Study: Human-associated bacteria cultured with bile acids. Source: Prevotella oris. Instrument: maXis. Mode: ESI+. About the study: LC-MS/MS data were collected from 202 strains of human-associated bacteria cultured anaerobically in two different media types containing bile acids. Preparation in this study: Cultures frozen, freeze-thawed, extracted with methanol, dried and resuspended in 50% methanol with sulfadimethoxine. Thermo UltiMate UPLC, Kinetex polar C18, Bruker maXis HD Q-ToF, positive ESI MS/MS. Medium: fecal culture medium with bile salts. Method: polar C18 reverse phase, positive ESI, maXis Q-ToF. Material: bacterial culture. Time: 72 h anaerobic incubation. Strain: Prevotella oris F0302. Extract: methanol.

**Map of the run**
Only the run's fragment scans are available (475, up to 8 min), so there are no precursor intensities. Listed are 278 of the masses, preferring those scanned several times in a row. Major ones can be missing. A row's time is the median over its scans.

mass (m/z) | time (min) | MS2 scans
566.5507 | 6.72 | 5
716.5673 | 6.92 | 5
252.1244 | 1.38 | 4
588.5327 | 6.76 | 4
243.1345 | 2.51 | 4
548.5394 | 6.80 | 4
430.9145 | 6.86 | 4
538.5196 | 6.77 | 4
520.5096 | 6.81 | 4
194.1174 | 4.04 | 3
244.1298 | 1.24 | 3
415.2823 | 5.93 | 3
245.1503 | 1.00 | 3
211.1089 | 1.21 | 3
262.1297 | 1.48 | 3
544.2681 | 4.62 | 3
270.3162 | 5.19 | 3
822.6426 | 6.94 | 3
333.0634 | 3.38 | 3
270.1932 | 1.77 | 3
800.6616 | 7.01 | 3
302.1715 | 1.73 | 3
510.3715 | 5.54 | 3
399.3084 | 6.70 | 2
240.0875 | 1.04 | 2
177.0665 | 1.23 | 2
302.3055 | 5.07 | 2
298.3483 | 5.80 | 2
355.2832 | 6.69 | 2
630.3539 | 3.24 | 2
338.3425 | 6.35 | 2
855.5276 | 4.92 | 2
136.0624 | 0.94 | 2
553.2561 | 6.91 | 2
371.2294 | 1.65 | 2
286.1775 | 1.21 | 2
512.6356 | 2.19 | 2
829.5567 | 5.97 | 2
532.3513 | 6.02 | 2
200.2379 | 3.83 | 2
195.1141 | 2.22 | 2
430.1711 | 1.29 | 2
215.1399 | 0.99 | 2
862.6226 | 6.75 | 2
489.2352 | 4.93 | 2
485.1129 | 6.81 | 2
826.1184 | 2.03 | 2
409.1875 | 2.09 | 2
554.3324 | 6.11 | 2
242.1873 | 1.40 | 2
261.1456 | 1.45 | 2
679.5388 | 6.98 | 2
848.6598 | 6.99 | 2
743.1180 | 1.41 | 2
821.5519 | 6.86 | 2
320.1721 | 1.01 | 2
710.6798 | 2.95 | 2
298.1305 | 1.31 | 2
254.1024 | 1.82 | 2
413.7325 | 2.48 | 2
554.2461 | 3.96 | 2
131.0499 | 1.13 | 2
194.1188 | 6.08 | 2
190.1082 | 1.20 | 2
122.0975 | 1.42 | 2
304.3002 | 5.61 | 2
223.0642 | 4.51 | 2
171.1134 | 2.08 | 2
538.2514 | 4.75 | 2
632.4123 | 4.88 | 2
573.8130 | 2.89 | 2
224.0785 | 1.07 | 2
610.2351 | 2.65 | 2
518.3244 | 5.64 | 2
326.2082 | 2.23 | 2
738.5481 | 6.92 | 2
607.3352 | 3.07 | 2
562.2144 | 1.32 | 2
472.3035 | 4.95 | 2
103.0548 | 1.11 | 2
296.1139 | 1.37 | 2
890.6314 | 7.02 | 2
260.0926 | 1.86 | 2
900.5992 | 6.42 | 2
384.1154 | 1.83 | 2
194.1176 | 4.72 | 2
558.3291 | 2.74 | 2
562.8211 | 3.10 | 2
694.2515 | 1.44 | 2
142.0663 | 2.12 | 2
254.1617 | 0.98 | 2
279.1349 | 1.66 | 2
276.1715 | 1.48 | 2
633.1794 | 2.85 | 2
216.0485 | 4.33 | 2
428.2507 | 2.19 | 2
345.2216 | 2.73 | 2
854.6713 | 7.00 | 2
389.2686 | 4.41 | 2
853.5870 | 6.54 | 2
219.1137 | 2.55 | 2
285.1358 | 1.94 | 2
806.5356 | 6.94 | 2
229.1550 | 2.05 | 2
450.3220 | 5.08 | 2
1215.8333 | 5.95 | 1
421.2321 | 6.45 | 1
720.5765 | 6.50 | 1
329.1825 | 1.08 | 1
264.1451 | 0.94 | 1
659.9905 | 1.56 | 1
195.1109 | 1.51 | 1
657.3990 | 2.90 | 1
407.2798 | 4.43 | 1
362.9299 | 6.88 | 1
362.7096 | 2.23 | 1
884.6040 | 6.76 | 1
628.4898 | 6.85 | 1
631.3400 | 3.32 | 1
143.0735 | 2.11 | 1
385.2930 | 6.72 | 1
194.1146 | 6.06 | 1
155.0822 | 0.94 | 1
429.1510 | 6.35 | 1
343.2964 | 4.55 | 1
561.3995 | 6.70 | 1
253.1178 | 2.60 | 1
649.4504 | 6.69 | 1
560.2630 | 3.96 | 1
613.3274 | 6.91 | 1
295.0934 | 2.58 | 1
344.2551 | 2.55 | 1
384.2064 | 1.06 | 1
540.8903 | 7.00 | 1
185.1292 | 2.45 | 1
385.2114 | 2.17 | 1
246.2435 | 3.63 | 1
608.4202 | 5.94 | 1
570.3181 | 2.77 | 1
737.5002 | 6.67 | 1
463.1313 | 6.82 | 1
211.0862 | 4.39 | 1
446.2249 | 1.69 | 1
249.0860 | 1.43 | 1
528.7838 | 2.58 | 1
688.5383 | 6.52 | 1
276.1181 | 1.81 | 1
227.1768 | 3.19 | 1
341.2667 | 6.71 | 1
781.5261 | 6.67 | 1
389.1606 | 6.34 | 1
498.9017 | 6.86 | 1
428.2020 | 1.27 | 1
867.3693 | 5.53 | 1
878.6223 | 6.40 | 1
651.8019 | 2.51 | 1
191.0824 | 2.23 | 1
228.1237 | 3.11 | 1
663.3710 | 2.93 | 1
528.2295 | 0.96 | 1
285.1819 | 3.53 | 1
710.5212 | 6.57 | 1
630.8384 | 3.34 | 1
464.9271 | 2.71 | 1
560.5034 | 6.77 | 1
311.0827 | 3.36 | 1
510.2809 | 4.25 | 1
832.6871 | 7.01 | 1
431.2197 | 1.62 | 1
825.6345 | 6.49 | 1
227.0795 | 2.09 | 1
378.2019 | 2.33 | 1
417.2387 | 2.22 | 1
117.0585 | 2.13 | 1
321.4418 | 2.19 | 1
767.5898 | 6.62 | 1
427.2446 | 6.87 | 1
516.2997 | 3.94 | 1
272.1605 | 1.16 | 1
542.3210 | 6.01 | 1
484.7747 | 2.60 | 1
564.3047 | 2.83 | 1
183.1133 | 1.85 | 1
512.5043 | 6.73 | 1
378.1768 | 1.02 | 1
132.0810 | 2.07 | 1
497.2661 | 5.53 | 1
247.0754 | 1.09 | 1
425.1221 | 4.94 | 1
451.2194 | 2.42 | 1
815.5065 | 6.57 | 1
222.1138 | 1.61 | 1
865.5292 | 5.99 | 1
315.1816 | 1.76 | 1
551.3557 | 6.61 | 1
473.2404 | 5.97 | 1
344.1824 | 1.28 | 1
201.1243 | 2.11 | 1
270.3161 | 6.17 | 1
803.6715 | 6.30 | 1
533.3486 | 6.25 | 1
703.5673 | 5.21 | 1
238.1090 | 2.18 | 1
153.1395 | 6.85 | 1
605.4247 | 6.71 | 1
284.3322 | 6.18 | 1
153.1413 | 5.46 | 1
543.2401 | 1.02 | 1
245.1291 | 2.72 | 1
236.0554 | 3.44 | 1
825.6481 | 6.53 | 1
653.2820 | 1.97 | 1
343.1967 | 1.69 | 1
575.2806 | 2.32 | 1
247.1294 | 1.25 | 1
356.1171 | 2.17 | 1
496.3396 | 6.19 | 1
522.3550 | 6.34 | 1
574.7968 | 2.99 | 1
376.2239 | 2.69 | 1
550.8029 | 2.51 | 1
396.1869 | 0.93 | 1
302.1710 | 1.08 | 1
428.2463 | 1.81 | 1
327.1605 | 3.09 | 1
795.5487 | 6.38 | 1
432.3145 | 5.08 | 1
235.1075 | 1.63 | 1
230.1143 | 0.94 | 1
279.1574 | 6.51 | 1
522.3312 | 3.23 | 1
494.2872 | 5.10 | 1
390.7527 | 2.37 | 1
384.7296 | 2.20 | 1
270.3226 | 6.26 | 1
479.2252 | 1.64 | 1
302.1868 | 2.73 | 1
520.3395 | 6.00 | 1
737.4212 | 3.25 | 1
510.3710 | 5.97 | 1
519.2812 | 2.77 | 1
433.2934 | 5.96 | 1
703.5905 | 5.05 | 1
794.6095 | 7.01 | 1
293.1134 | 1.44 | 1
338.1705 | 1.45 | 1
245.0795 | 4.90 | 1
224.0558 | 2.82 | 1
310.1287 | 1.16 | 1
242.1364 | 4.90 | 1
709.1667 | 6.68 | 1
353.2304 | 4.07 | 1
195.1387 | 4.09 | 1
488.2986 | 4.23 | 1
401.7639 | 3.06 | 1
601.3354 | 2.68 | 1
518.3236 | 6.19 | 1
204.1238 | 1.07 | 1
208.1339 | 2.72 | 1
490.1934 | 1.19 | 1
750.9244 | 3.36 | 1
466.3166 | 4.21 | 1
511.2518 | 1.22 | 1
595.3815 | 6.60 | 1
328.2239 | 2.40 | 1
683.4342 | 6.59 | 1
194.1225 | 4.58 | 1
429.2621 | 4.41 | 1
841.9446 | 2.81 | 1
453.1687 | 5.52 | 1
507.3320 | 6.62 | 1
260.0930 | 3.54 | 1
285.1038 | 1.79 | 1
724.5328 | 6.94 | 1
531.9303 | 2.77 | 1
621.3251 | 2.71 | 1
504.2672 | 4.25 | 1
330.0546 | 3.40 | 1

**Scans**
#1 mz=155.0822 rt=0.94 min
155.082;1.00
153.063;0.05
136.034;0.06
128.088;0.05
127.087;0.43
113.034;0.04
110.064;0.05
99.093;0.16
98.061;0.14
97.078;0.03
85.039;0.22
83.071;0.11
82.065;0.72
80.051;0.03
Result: [M+H]+ of C7H10N2O2; probably Cyclo-prolylglycine, O=C1NCC(=O)N2CCCC12 or a near isomer. (p = 0.79). Class: Carboxylic acids and derivatives.
Annotated peaks:
  82.065 C5H8N+
  85.039 C3H5N2O+
  98.061 C5H8NO+
  99.093 C5H11N2+
  127.087 C6H11N2O+
  155.082 precursor

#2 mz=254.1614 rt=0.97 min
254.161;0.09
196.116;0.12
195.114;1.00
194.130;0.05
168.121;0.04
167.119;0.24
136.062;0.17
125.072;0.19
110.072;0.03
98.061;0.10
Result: [M+H]+ of C11H19N5O2; a weak lead is Verpacamide A, NC(N)=NCCCC1NC(=O)C2CCCN2C1=O or something close to it. (p = 0.67). Class: Carboxylic acids and derivatives.
Annotated peaks:
  98.061 C5H8NO+
  125.072 C6H9N2O+
  136.062 C5H6N5+
  167.119 C9H15N2O+
  194.130 C10H16N3O+
  195.114 C10H15N2O2+
  254.161 precursor

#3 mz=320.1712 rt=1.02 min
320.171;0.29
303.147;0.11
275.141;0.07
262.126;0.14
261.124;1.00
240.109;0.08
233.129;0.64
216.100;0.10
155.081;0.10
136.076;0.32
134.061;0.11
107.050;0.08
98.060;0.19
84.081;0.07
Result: [M+H]+ of C15H21N5O3; a weak lead is N=C(N)NCCCC1NC(=O)C(Cc2ccc(O)cc2)NC1=O or something close to it. (p = 0.66).
Annotated peaks:
  84.081 C5H10N+
  98.060 C5H8NO+
  107.050 C7H7O+
  134.061 C8H8NO+
  136.076 C8H10NO+
  233.129 C13H17N2O2+
  240.109 C9H14N5O3+
  261.124 C14H17N2O3+
  303.147 C15H19N4O3+
  320.171 precursor

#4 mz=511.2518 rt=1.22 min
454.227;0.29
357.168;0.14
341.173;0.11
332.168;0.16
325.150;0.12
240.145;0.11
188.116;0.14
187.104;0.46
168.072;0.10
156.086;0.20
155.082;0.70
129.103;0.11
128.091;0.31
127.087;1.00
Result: [M+H]+ of C22H34N6O8; a weak lead is CC(NC(=O)C1CCCN1C(=O)CNC(=O)C1CC(O)CN1C(=O)C1CCCN1C(=O)CN)C(=O)O or something close to it. This scan alone may not settle the call. (p = 0.62).
Annotated peaks:
  127.087 C6H11N2O+
  129.103 C6H13N2O+
  155.082 C7H11N2O2+
  240.145 C9H22NO6+
  341.173 C16H25N2O6+
  357.168 C16H25N2O7+

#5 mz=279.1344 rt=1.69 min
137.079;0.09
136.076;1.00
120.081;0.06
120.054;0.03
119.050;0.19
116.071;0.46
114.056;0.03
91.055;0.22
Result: Level 3: C14H18N2O4 | [M+H]+ | tyrosyl-proline or isomer | NC(Cc1ccc(O)cc1)C(=O)N1CCCC1C(=O)O. Compound class: Carboxylic acids and derivatives.
Annotated peaks:
  91.055 C7H7+
  114.056 C5H8NO2+
  116.071 C5H10NO2+
  119.050 C8H7O+
  120.081 C8H10N+
  136.076 C8H10NO+

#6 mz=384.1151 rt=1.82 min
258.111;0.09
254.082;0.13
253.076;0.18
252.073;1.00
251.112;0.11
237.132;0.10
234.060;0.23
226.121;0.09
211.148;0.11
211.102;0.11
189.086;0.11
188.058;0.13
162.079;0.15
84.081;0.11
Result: S-N6-succinyladenosine, O=C(O)CC(Nc1ncnc2c1ncn2C1OC(CO)C(O)C1O)C(=O)O; C14H17N5O8, [M+H]+. No standard was run. (p = 0.98). Class: Purine nucleosides.
Annotated peaks:
  84.081 C5H10N+
  162.079 C7H8N5+
  188.058 C8H6N5O+
  234.060 C6H10N4O6+•
  254.082 C13H10N4O2+•
Chance of each structure for C14H17N5O8 [M+H]+:
  S-N6-succinyladenosine, O=C(O)CC(Nc1ncnc2c1ncn2C1OC(CO)C(O)C1O)C(=O)O 98%
  not listed 2%

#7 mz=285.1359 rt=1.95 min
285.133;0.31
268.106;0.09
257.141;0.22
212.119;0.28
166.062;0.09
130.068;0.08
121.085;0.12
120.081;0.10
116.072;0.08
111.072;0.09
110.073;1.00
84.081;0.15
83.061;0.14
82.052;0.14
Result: [M+H]+ of C15H16N4O2; a weak lead is CYCLO(-HIS-PHE), O=C1NC(Cc2cnc[nH]2)C(=O)NC1Cc1ccccc1 or something close to it. (p = 0.58). Class: Carboxylic acids and derivatives.
Annotated peaks:
  83.061 C4H7N2+
  84.081 C5H10N+
  116.072 C5H10NO2+
  120.081 C8H10N+
  166.062 C7H8N3O2+
  212.119 C13H14N3+
  257.141 C14H17N4O+
  285.133 precursor

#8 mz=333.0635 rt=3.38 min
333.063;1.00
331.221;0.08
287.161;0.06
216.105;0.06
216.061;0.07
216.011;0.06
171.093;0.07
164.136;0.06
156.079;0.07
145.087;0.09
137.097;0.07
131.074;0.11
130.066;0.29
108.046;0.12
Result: [M+Na]+ of C12H14N4O4S; probably Sulfadimethoxine, COc1cc(NS(=O)(=O)c2ccc(N)cc2)nc(OC)n1 or a near isomer. This ion alone may not settle the call. (p = 0.81).
Annotated peaks:
  108.046 C6H6NO+
  130.066 C9H8N+
  131.074 C9H9N+•
  137.097 C9H13O+
  156.079 C9H11NNa+
  171.093 C11H11N2+
  216.011 C9H7NNaO2S+
  216.061 C11H10N3S+
  333.063 precursor

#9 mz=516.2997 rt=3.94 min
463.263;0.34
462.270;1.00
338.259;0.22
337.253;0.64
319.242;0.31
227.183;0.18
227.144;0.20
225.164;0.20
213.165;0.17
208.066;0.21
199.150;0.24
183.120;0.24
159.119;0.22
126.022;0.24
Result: C26H45NO7S, [M+H]+: Taurocholic acid or an isomer (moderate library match). CC(CCC(=O)NCCS(=O)(=O)O)C1CCC2C3C(O)CC4CC(O)CCC4(C)C3CC(O)C12C. Belongs to Lipids and lipid-like molecules / Steroids and steroid derivatives.
Annotated peaks:
  126.022 C2H8NO3S+
  183.120 C11H19S+
  199.150 C15H19+
  208.066 C7H14NO4S+
  213.165 C16H21+
  225.164 C17H21+
  227.144 C16H19O+
  227.183 C14H27S+
  319.242 C24H31+
  337.253 C24H33O+
  462.270 C26H40NO4S+

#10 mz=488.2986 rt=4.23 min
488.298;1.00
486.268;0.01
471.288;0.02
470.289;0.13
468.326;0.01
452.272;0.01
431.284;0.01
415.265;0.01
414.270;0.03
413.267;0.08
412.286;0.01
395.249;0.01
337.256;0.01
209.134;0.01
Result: [M+Na]+ of C26H43NO6; probably glycocholic acid, CC(CCC(=O)NCC(=O)O)C1CCC2C3C(O)CC4CC(O)CCC4(C)C3CC(O)C12C or a near isomer. (p = 0.78). Class: Steroids and steroid derivatives.
Annotated peaks:
  209.134 C16H17+
  337.256 C24H33O+
  413.267 C24H38NaO4+
  431.284 C26H39O5+
  470.289 C26H41NNaO5+
  488.298 precursor
Chance of each structure for C26H43NO6 [M+Na]+:
  glycocholic acid, CC(CCC(=O)NCC(=O)O)C1CCC2C3C(O)CC4CC(O)CCC4(C)C3CC(O)C12C 38%
  CC(CCC(=O)NCC(=O)O)C1CCC2C3CC(O)C4CC(O)CCC4(C)C3CC(O)C12C 11%
  CC(CCC(=O)NCC(=O)O)C1CCC2C3(O)CCC4CC(O)CCC4(C)C3CC(O)C12C 5%
  not listed 46%

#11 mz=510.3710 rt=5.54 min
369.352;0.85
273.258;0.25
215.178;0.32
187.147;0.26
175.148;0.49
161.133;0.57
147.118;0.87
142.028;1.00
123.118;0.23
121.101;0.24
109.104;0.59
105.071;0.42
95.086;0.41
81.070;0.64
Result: [M+H]+ of C29H52NO4P; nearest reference CC(C)CCCC(C)C1CCC2C3CC=C4CC(OP(=O)(O)OCCN)CCC4(C)C3CCC12C, or a close isomer.
Annotated peaks:
  81.070 C6H9+
  95.086 C7H11+
  105.071 C8H9+
  121.101 C9H13+
  123.118 C9H15+
  142.028 C2H9NO4P+
  147.118 C11H15+
  161.133 C12H17+
  273.258 C20H33+
  369.352 C27H45+

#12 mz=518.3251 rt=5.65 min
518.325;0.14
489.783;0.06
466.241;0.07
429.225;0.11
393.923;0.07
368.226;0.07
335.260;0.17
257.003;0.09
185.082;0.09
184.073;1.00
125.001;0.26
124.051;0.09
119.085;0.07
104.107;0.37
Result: Level 3: LPC 18:3 | C26H48NO7P | [M+H]+.
Annotated peaks:
  104.107 C5H14NO+
  119.085 C9H11+
  125.001 C2H6O4P+
  184.073 C5H15NO4P+
  185.082 C9H13O4+
  335.260 C21H35O3+
  368.226 C23H30NO3+
  518.325 precursor

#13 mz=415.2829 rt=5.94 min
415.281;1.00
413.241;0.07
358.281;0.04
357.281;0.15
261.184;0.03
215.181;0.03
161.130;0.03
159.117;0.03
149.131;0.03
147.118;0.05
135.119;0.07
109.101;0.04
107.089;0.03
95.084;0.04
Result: ChenoDeoxyCholic acid, CC(CCC(=O)O)C1CCC2C3C(O)CC4CC(O)CCC4(C)C3CCC12C or a close isomer (C24H40O4, [M+Na]+). (p = 0.92). Class: Steroids and steroid derivatives.
Annotated peaks:
  109.101 C8H13+
  147.118 C11H15+
  159.117 C12H15+
  215.181 C16H23+
  261.184 C15H26NaO2+
  357.281 C24H37O2+
  415.281 precursor

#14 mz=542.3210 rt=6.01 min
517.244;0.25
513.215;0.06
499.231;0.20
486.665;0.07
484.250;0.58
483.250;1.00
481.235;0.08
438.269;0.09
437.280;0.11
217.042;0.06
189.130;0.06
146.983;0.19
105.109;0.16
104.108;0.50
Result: A weak lead: LPC 18:2, C26H50NO7P, [M+Na]+. (p = 0.60).
Annotated peaks:
  104.108 C5H14NO+
  146.983 C2H5NaO4P+
  437.280 C23H43NaO4P+
  483.250 C23H41NaO7P+

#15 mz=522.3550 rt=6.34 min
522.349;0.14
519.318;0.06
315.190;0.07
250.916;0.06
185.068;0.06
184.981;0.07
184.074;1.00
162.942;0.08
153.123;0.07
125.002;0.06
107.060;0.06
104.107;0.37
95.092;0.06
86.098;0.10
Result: [M+H]+ of LPC 18:1, C26H52NO7P (rule-based lipid annotation). Double-bond position and branching are not determined.
Annotated peaks:
  104.107 C5H14NO+
  184.074 C5H15NO4P+

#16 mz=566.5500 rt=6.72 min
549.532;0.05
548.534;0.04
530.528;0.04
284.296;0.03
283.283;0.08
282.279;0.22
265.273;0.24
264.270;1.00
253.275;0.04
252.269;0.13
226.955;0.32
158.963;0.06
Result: [M+H]+ of Cer 18:1;O2/18:0, C36H71NO3 (rule-based lipid annotation).
Annotated peaks:
  252.269 C17H34N+
  264.270 C18H34N+
  282.279 C18H36NO+

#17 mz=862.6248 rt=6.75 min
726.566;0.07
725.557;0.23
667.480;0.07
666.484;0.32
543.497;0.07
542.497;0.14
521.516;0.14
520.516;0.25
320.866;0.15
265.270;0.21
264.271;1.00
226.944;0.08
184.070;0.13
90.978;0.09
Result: Probably Hex2Cer 34:1;O2, C46H87NO13, as [M+H]+. (p = 0.81).
Annotated peaks:
  264.271 C18H34N+
  666.484 C34H68NO11+
  725.557 C42H77O9+

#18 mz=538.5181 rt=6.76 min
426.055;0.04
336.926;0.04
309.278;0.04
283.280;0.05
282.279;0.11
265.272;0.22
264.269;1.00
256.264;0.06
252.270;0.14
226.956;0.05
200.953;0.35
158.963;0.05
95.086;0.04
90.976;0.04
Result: The fragments point to ceramide: Cer 18:1;O2/16:0, C34H67NO3, [M+H]+.
Annotated peaks:
  252.270 C17H34N+
  256.264 C16H34NO+
  264.269 C18H34N+
  282.279 C18H36NO+
  309.278 C20H37O2+

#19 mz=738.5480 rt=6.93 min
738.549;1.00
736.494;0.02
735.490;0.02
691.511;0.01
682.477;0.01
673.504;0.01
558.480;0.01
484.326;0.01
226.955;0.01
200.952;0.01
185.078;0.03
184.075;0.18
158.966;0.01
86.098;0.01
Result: Level 3: PC O-34:5 | C42H76NO7P | [M+H]+.
Annotated peaks:
  184.075 C5H15NO4P+
  738.549 precursor

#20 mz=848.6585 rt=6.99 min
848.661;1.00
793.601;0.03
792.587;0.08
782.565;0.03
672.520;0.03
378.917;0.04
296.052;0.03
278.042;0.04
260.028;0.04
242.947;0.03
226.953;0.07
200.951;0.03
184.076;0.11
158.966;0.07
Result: Level 3: PC O-42:6 | C50H90NO7P | [M+H]+. Only the total of carbons and double bonds is known.
Annotated peaks:
  184.076 C12H10NO+
  793.601 C46H84NO7P+•
  848.661 precursor

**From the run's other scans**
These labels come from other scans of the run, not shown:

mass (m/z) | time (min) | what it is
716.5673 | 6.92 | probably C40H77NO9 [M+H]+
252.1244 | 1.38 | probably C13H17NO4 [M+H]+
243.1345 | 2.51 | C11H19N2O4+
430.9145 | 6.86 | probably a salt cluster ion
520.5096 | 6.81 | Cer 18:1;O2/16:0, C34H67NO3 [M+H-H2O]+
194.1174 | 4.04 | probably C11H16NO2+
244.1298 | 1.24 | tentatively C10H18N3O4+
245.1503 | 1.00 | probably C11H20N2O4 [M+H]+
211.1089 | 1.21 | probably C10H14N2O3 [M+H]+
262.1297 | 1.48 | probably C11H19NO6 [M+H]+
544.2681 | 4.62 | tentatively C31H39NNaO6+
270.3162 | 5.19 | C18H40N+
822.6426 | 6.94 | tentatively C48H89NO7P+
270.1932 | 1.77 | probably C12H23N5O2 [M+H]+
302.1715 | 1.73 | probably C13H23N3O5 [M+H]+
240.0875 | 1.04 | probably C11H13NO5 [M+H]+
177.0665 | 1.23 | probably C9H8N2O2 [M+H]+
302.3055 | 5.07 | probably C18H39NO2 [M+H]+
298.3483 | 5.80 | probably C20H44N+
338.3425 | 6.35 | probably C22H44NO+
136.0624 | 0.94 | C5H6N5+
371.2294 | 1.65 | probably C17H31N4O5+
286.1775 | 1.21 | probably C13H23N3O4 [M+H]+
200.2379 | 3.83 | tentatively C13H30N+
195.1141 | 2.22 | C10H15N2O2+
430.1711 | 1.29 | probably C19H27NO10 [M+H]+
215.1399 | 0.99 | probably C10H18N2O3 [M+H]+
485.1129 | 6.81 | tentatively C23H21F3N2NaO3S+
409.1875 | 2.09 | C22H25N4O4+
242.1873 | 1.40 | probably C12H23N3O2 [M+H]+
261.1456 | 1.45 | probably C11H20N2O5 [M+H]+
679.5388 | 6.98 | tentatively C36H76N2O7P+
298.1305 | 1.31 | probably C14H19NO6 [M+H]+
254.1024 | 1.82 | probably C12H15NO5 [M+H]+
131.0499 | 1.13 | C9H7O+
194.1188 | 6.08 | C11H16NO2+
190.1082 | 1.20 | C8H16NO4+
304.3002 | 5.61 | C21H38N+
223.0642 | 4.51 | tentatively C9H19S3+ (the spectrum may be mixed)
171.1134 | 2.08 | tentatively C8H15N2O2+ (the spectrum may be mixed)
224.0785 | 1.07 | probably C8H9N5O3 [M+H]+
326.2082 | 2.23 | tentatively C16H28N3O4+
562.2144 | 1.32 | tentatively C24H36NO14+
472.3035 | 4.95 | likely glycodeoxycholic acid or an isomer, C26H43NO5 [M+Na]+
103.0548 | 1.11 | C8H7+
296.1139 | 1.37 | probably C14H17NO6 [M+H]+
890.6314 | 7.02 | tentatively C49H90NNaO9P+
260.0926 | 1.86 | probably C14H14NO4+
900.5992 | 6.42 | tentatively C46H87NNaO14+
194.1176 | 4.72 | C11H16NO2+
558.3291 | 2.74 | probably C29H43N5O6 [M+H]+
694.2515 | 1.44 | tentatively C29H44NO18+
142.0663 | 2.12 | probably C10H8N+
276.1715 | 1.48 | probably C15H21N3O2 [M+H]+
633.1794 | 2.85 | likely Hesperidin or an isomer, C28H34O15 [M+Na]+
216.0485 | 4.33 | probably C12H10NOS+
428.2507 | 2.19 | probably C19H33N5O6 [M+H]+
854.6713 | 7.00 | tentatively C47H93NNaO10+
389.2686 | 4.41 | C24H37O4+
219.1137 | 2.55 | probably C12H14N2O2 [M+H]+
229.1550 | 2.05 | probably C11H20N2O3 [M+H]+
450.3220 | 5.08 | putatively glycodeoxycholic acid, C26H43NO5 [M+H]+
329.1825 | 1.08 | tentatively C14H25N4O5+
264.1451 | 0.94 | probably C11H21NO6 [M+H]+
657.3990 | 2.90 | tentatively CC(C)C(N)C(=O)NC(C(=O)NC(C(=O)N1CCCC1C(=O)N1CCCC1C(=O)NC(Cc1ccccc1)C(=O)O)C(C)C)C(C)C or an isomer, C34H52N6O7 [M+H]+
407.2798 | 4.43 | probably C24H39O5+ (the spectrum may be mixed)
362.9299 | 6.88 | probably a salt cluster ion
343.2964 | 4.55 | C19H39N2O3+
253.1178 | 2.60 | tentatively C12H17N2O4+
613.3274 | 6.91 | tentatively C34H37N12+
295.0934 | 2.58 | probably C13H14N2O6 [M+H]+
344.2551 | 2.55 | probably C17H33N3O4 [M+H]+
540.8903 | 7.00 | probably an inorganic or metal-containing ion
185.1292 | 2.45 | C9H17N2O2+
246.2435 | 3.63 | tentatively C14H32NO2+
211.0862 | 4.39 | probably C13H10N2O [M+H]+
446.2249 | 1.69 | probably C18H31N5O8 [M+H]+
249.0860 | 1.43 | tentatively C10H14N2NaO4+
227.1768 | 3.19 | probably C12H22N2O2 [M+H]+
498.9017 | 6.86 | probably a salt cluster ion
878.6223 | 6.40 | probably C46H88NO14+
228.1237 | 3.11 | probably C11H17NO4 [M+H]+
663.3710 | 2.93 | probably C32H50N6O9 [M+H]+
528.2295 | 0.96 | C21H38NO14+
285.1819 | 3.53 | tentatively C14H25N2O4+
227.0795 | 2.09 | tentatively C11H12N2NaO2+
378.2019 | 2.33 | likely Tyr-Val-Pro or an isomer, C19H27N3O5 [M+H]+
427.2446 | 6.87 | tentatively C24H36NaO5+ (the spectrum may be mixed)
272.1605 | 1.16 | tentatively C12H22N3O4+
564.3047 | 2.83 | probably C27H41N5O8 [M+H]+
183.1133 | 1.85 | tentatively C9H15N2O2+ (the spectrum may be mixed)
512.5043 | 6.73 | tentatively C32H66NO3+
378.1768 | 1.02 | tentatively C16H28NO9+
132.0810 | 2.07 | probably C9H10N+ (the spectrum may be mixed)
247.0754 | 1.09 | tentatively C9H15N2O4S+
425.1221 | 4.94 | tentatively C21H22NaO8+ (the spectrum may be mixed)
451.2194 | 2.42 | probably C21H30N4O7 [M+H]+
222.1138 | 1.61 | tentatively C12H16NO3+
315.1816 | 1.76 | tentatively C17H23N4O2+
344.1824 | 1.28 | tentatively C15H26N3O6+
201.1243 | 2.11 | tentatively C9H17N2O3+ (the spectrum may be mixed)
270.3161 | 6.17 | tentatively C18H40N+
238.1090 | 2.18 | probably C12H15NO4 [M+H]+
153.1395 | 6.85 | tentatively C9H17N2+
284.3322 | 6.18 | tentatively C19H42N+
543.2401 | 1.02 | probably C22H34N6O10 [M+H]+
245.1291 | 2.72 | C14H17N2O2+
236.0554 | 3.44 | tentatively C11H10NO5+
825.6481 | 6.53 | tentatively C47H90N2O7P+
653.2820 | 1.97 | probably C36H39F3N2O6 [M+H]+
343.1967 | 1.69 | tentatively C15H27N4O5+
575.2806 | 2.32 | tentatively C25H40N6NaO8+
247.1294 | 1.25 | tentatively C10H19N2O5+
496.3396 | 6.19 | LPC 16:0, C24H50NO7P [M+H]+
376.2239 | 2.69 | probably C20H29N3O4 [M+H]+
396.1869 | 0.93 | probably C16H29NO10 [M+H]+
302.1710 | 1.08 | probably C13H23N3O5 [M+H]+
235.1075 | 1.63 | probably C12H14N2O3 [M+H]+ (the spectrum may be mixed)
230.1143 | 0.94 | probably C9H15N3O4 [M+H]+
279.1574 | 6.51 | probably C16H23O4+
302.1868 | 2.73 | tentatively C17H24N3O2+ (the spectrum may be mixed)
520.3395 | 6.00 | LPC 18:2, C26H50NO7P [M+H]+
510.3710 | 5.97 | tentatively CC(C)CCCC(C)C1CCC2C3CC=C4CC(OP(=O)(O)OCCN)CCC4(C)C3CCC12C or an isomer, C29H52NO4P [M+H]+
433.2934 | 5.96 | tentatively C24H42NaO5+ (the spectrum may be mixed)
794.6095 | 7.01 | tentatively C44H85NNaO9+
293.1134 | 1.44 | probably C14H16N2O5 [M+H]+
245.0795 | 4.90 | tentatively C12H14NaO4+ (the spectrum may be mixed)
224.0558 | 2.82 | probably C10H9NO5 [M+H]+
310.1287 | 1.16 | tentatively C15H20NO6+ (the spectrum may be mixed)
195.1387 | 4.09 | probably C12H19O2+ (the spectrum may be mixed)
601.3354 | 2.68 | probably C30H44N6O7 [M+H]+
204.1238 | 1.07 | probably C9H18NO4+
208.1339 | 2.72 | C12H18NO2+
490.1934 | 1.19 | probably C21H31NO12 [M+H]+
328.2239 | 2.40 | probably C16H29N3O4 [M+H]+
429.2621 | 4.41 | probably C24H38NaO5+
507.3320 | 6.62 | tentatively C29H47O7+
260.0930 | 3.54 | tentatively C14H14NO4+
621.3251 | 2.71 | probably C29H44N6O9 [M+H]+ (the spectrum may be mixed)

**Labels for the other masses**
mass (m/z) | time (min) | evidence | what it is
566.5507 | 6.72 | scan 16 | Cer 18:1;O2/18:0, C36H71NO3 [M+H]+
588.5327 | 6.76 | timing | probably [M+Na]+ of the molecule that gives 566.5507 (Cer 18:1;O2/18:0)
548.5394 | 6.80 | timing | probably [M+H-H2O]+ of the molecule that gives 566.5507 (Cer 18:1;O2/18:0)
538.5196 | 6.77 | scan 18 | Cer 18:1;O2/16:0, C34H67NO3 [M+H]+
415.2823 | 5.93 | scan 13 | ChenoDeoxyCholic acid or an isomer, C24H40O4 [M+Na]+
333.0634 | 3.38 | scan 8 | likely Sulfadimethoxine or an isomer, C12H14N4O4S [M+Na]+, often an added standard
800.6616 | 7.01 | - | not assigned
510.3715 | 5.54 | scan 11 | tentatively CC(C)CCCC(C)C1CCC2C3CC=C4CC(OP(=O)(O)OCCN)CCC4(C)C3CCC12C or an isomer, C29H52NO4P [M+H]+
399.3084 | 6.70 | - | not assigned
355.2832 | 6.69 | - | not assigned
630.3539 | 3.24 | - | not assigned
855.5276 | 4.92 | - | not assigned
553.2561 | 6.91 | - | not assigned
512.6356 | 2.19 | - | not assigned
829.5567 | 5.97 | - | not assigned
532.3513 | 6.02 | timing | probably [M+Na]+ of the molecule that gives 510.3710 (C29H52NO4P)
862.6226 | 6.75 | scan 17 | likely Hex2Cer 34:1;O2, C46H87NO13 [M+H]+
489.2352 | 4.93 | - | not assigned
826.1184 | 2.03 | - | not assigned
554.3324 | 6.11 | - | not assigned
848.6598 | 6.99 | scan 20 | PC O-42:6, C50H90NO7P [M+H]+
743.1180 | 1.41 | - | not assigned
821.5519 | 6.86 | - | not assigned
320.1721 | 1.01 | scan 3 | tentatively N=C(N)NCCCC1NC(=O)C(Cc2ccc(O)cc2)NC1=O or an isomer, C15H21N5O3 [M+H]+
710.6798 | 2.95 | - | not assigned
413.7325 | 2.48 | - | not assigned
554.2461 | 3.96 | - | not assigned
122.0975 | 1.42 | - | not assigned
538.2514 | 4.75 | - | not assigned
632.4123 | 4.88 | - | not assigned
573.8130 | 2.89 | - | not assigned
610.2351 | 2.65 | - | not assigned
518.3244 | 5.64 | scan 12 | LPC 18:3, C26H48NO7P [M+H]+
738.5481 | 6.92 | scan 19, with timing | PC O-34:5, C42H76NO7P [M+H]+, though it may just be [M+Na]+ of the molecule that gives 716.5673 (C40H77NO9)
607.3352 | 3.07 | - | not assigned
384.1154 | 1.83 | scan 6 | S-N6-succinyladenosine, C14H17N5O8 [M+H]+
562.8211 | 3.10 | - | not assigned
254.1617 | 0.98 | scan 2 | tentatively Verpacamide A or an isomer, C11H19N5O2 [M+H]+
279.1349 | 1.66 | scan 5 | tentatively tyrosyl-proline or an isomer, C14H18N2O4 [M+H]+
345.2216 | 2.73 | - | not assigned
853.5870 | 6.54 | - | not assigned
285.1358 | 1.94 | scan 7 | tentatively CYCLO(-HIS-PHE) or an isomer, C15H16N4O2 [M+H]+
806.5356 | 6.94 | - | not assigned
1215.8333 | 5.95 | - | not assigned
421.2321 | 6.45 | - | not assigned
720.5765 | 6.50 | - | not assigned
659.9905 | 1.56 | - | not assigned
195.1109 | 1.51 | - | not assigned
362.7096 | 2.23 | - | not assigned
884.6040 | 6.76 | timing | probably [M+Na]+ of the molecule that gives 862.6226 (likely Hex2Cer 34:1;O2)
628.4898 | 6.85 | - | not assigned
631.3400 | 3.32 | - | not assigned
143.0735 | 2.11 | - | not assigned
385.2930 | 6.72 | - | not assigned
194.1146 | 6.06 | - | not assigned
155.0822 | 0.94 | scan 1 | likely Cyclo-prolylglycine or an isomer, C7H10N2O2 [M+H]+
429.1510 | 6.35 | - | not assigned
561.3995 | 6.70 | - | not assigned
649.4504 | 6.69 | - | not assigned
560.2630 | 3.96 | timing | probably [M+2Na-H]+ of the molecule that gives 516.2997 (tentatively Taurocholic acid or an isomer)
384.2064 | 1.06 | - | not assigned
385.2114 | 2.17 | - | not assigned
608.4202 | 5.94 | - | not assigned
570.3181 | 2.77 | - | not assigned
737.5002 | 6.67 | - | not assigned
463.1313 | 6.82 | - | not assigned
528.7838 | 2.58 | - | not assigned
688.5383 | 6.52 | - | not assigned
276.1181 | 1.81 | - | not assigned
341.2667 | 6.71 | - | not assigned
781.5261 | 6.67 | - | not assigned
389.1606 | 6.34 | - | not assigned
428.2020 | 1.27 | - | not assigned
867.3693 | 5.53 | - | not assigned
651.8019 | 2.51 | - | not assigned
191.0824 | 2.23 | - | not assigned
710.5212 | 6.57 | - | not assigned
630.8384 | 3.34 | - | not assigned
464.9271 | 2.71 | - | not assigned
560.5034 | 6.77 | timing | probably [M+Na]+ of the molecule that gives 538.5196 (Cer 18:1;O2/16:0)
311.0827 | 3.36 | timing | probably [M+H]+ of the molecule that gives 333.0634 (likely Sulfadimethoxine or an isomer), often an added standard
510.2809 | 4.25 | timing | probably [M+2Na-H]+ of the molecule that gives 488.2986 (likely glycocholic acid or an isomer)
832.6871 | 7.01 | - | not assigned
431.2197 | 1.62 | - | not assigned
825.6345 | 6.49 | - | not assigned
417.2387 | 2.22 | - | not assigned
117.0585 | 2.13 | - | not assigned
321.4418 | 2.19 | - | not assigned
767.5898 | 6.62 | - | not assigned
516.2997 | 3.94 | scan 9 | tentatively Taurocholic acid or an isomer, C26H45NO7S [M+H]+
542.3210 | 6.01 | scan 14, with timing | probably [M+Na]+ of the molecule that gives 520.3395 (LPC 18:2)
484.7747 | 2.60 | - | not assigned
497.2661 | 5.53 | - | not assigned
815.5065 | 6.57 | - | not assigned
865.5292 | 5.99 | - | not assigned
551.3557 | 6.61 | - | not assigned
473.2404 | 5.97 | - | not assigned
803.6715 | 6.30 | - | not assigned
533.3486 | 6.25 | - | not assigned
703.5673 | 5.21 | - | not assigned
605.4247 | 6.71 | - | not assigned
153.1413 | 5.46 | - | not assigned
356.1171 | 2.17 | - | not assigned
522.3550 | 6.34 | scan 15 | LPC 18:1, C26H52NO7P [M+H]+
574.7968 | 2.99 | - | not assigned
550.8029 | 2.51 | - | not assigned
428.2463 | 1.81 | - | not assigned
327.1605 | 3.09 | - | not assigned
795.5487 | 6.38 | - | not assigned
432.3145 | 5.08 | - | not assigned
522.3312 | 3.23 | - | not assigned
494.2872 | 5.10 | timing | probably [M+2Na-H]+ of the molecule that gives 450.3220 (putatively glycodeoxycholic acid)
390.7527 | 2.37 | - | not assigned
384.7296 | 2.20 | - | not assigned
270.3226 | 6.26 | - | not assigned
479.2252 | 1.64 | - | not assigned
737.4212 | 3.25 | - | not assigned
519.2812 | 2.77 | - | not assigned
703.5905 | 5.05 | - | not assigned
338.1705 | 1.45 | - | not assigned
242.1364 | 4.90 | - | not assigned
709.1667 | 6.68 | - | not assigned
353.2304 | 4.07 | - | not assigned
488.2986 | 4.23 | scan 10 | likely glycocholic acid or an isomer, C26H43NO6 [M+Na]+
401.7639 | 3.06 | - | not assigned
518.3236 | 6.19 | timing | probably [M+Na]+ of the molecule that gives 496.3396 (LPC 16:0)
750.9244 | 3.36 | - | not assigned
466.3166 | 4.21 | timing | probably [M+H]+ of the molecule that gives 488.2986 (likely glycocholic acid or an isomer)
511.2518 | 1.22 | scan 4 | tentatively CC(NC(=O)C1CCCN1C(=O)CNC(=O)C1CC(O)CN1C(=O)C1CCCN1C(=O)CN)C(=O)O or an isomer, C22H34N6O8 [M+H]+
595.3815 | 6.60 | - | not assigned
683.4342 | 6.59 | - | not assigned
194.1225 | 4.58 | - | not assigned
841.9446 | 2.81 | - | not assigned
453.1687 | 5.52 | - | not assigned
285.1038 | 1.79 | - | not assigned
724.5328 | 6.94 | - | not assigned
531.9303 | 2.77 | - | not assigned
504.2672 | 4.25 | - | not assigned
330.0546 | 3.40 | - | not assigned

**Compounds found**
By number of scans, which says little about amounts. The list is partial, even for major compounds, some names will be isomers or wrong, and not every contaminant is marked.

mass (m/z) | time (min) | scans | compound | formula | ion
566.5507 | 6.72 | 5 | Cer 18:1;O2/18:0 | C36H71NO3 | [M+H]+
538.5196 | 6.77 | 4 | Cer 18:1;O2/16:0 | C34H67NO3 | [M+H]+
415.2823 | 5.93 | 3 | ChenoDeoxyCholic acid or an isomer | C24H40O4 | [M+Na]+
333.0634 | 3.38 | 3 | likely Sulfadimethoxine or an isomer, often an added standard | C12H14N4O4S | [M+Na]+
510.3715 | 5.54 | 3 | tentatively CC(C)CCCC(C)C1CCC2C3CC=C4CC(OP(=O)(O)OCCN)CCC4(C)C3CCC12C or an isomer | C29H52NO4P | [M+H]+
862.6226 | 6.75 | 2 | likely Hex2Cer 34:1;O2 | C46H87NO13 | [M+H]+
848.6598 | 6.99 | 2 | PC O-42:6 | C50H90NO7P | [M+H]+
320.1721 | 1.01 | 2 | tentatively N=C(N)NCCCC1NC(=O)C(Cc2ccc(O)cc2)NC1=O or an isomer | C15H21N5O3 | [M+H]+
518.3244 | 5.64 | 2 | LPC 18:3 | C26H48NO7P | [M+H]+
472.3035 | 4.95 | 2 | likely glycodeoxycholic acid or an isomer | C26H43NO5 | [M+Na]+
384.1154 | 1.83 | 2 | S-N6-succinyladenosine | C14H17N5O8 | [M+H]+
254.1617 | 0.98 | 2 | tentatively Verpacamide A or an isomer | C11H19N5O2 | [M+H]+
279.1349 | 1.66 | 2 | tentatively tyrosyl-proline or an isomer | C14H18N2O4 | [M+H]+
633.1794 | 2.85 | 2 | likely Hesperidin or an isomer | C28H34O15 | [M+Na]+
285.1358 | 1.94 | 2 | tentatively CYCLO(-HIS-PHE) or an isomer | C15H16N4O2 | [M+H]+
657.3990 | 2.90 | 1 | tentatively CC(C)C(N)C(=O)NC(C(=O)NC(C(=O)N1CCCC1C(=O)N1CCCC1C(=O)NC(Cc1ccccc1)C(=O)O)C(C)C)C(C)C or an isomer | C34H52N6O7 | [M+H]+
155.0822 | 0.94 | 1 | likely Cyclo-prolylglycine or an isomer | C7H10N2O2 | [M+H]+
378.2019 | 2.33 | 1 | likely Tyr-Val-Pro or an isomer | C19H27N3O5 | [M+H]+
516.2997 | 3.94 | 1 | tentatively Taurocholic acid or an isomer | C26H45NO7S | [M+H]+
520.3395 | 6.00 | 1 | LPC 18:2 | C26H50NO7P | [M+H]+
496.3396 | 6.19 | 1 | LPC 16:0 | C24H50NO7P | [M+H]+
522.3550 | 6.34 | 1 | LPC 18:1 | C26H52NO7P | [M+H]+
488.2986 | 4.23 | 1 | likely glycocholic acid or an isomer | C26H43NO6 | [M+Na]+
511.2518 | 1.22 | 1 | tentatively CC(NC(=O)C1CCCN1C(=O)CNC(=O)C1CC(O)CN1C(=O)C1CCCN1C(=O)CN)C(=O)O or an isomer | C22H34N6O8 | [M+H]+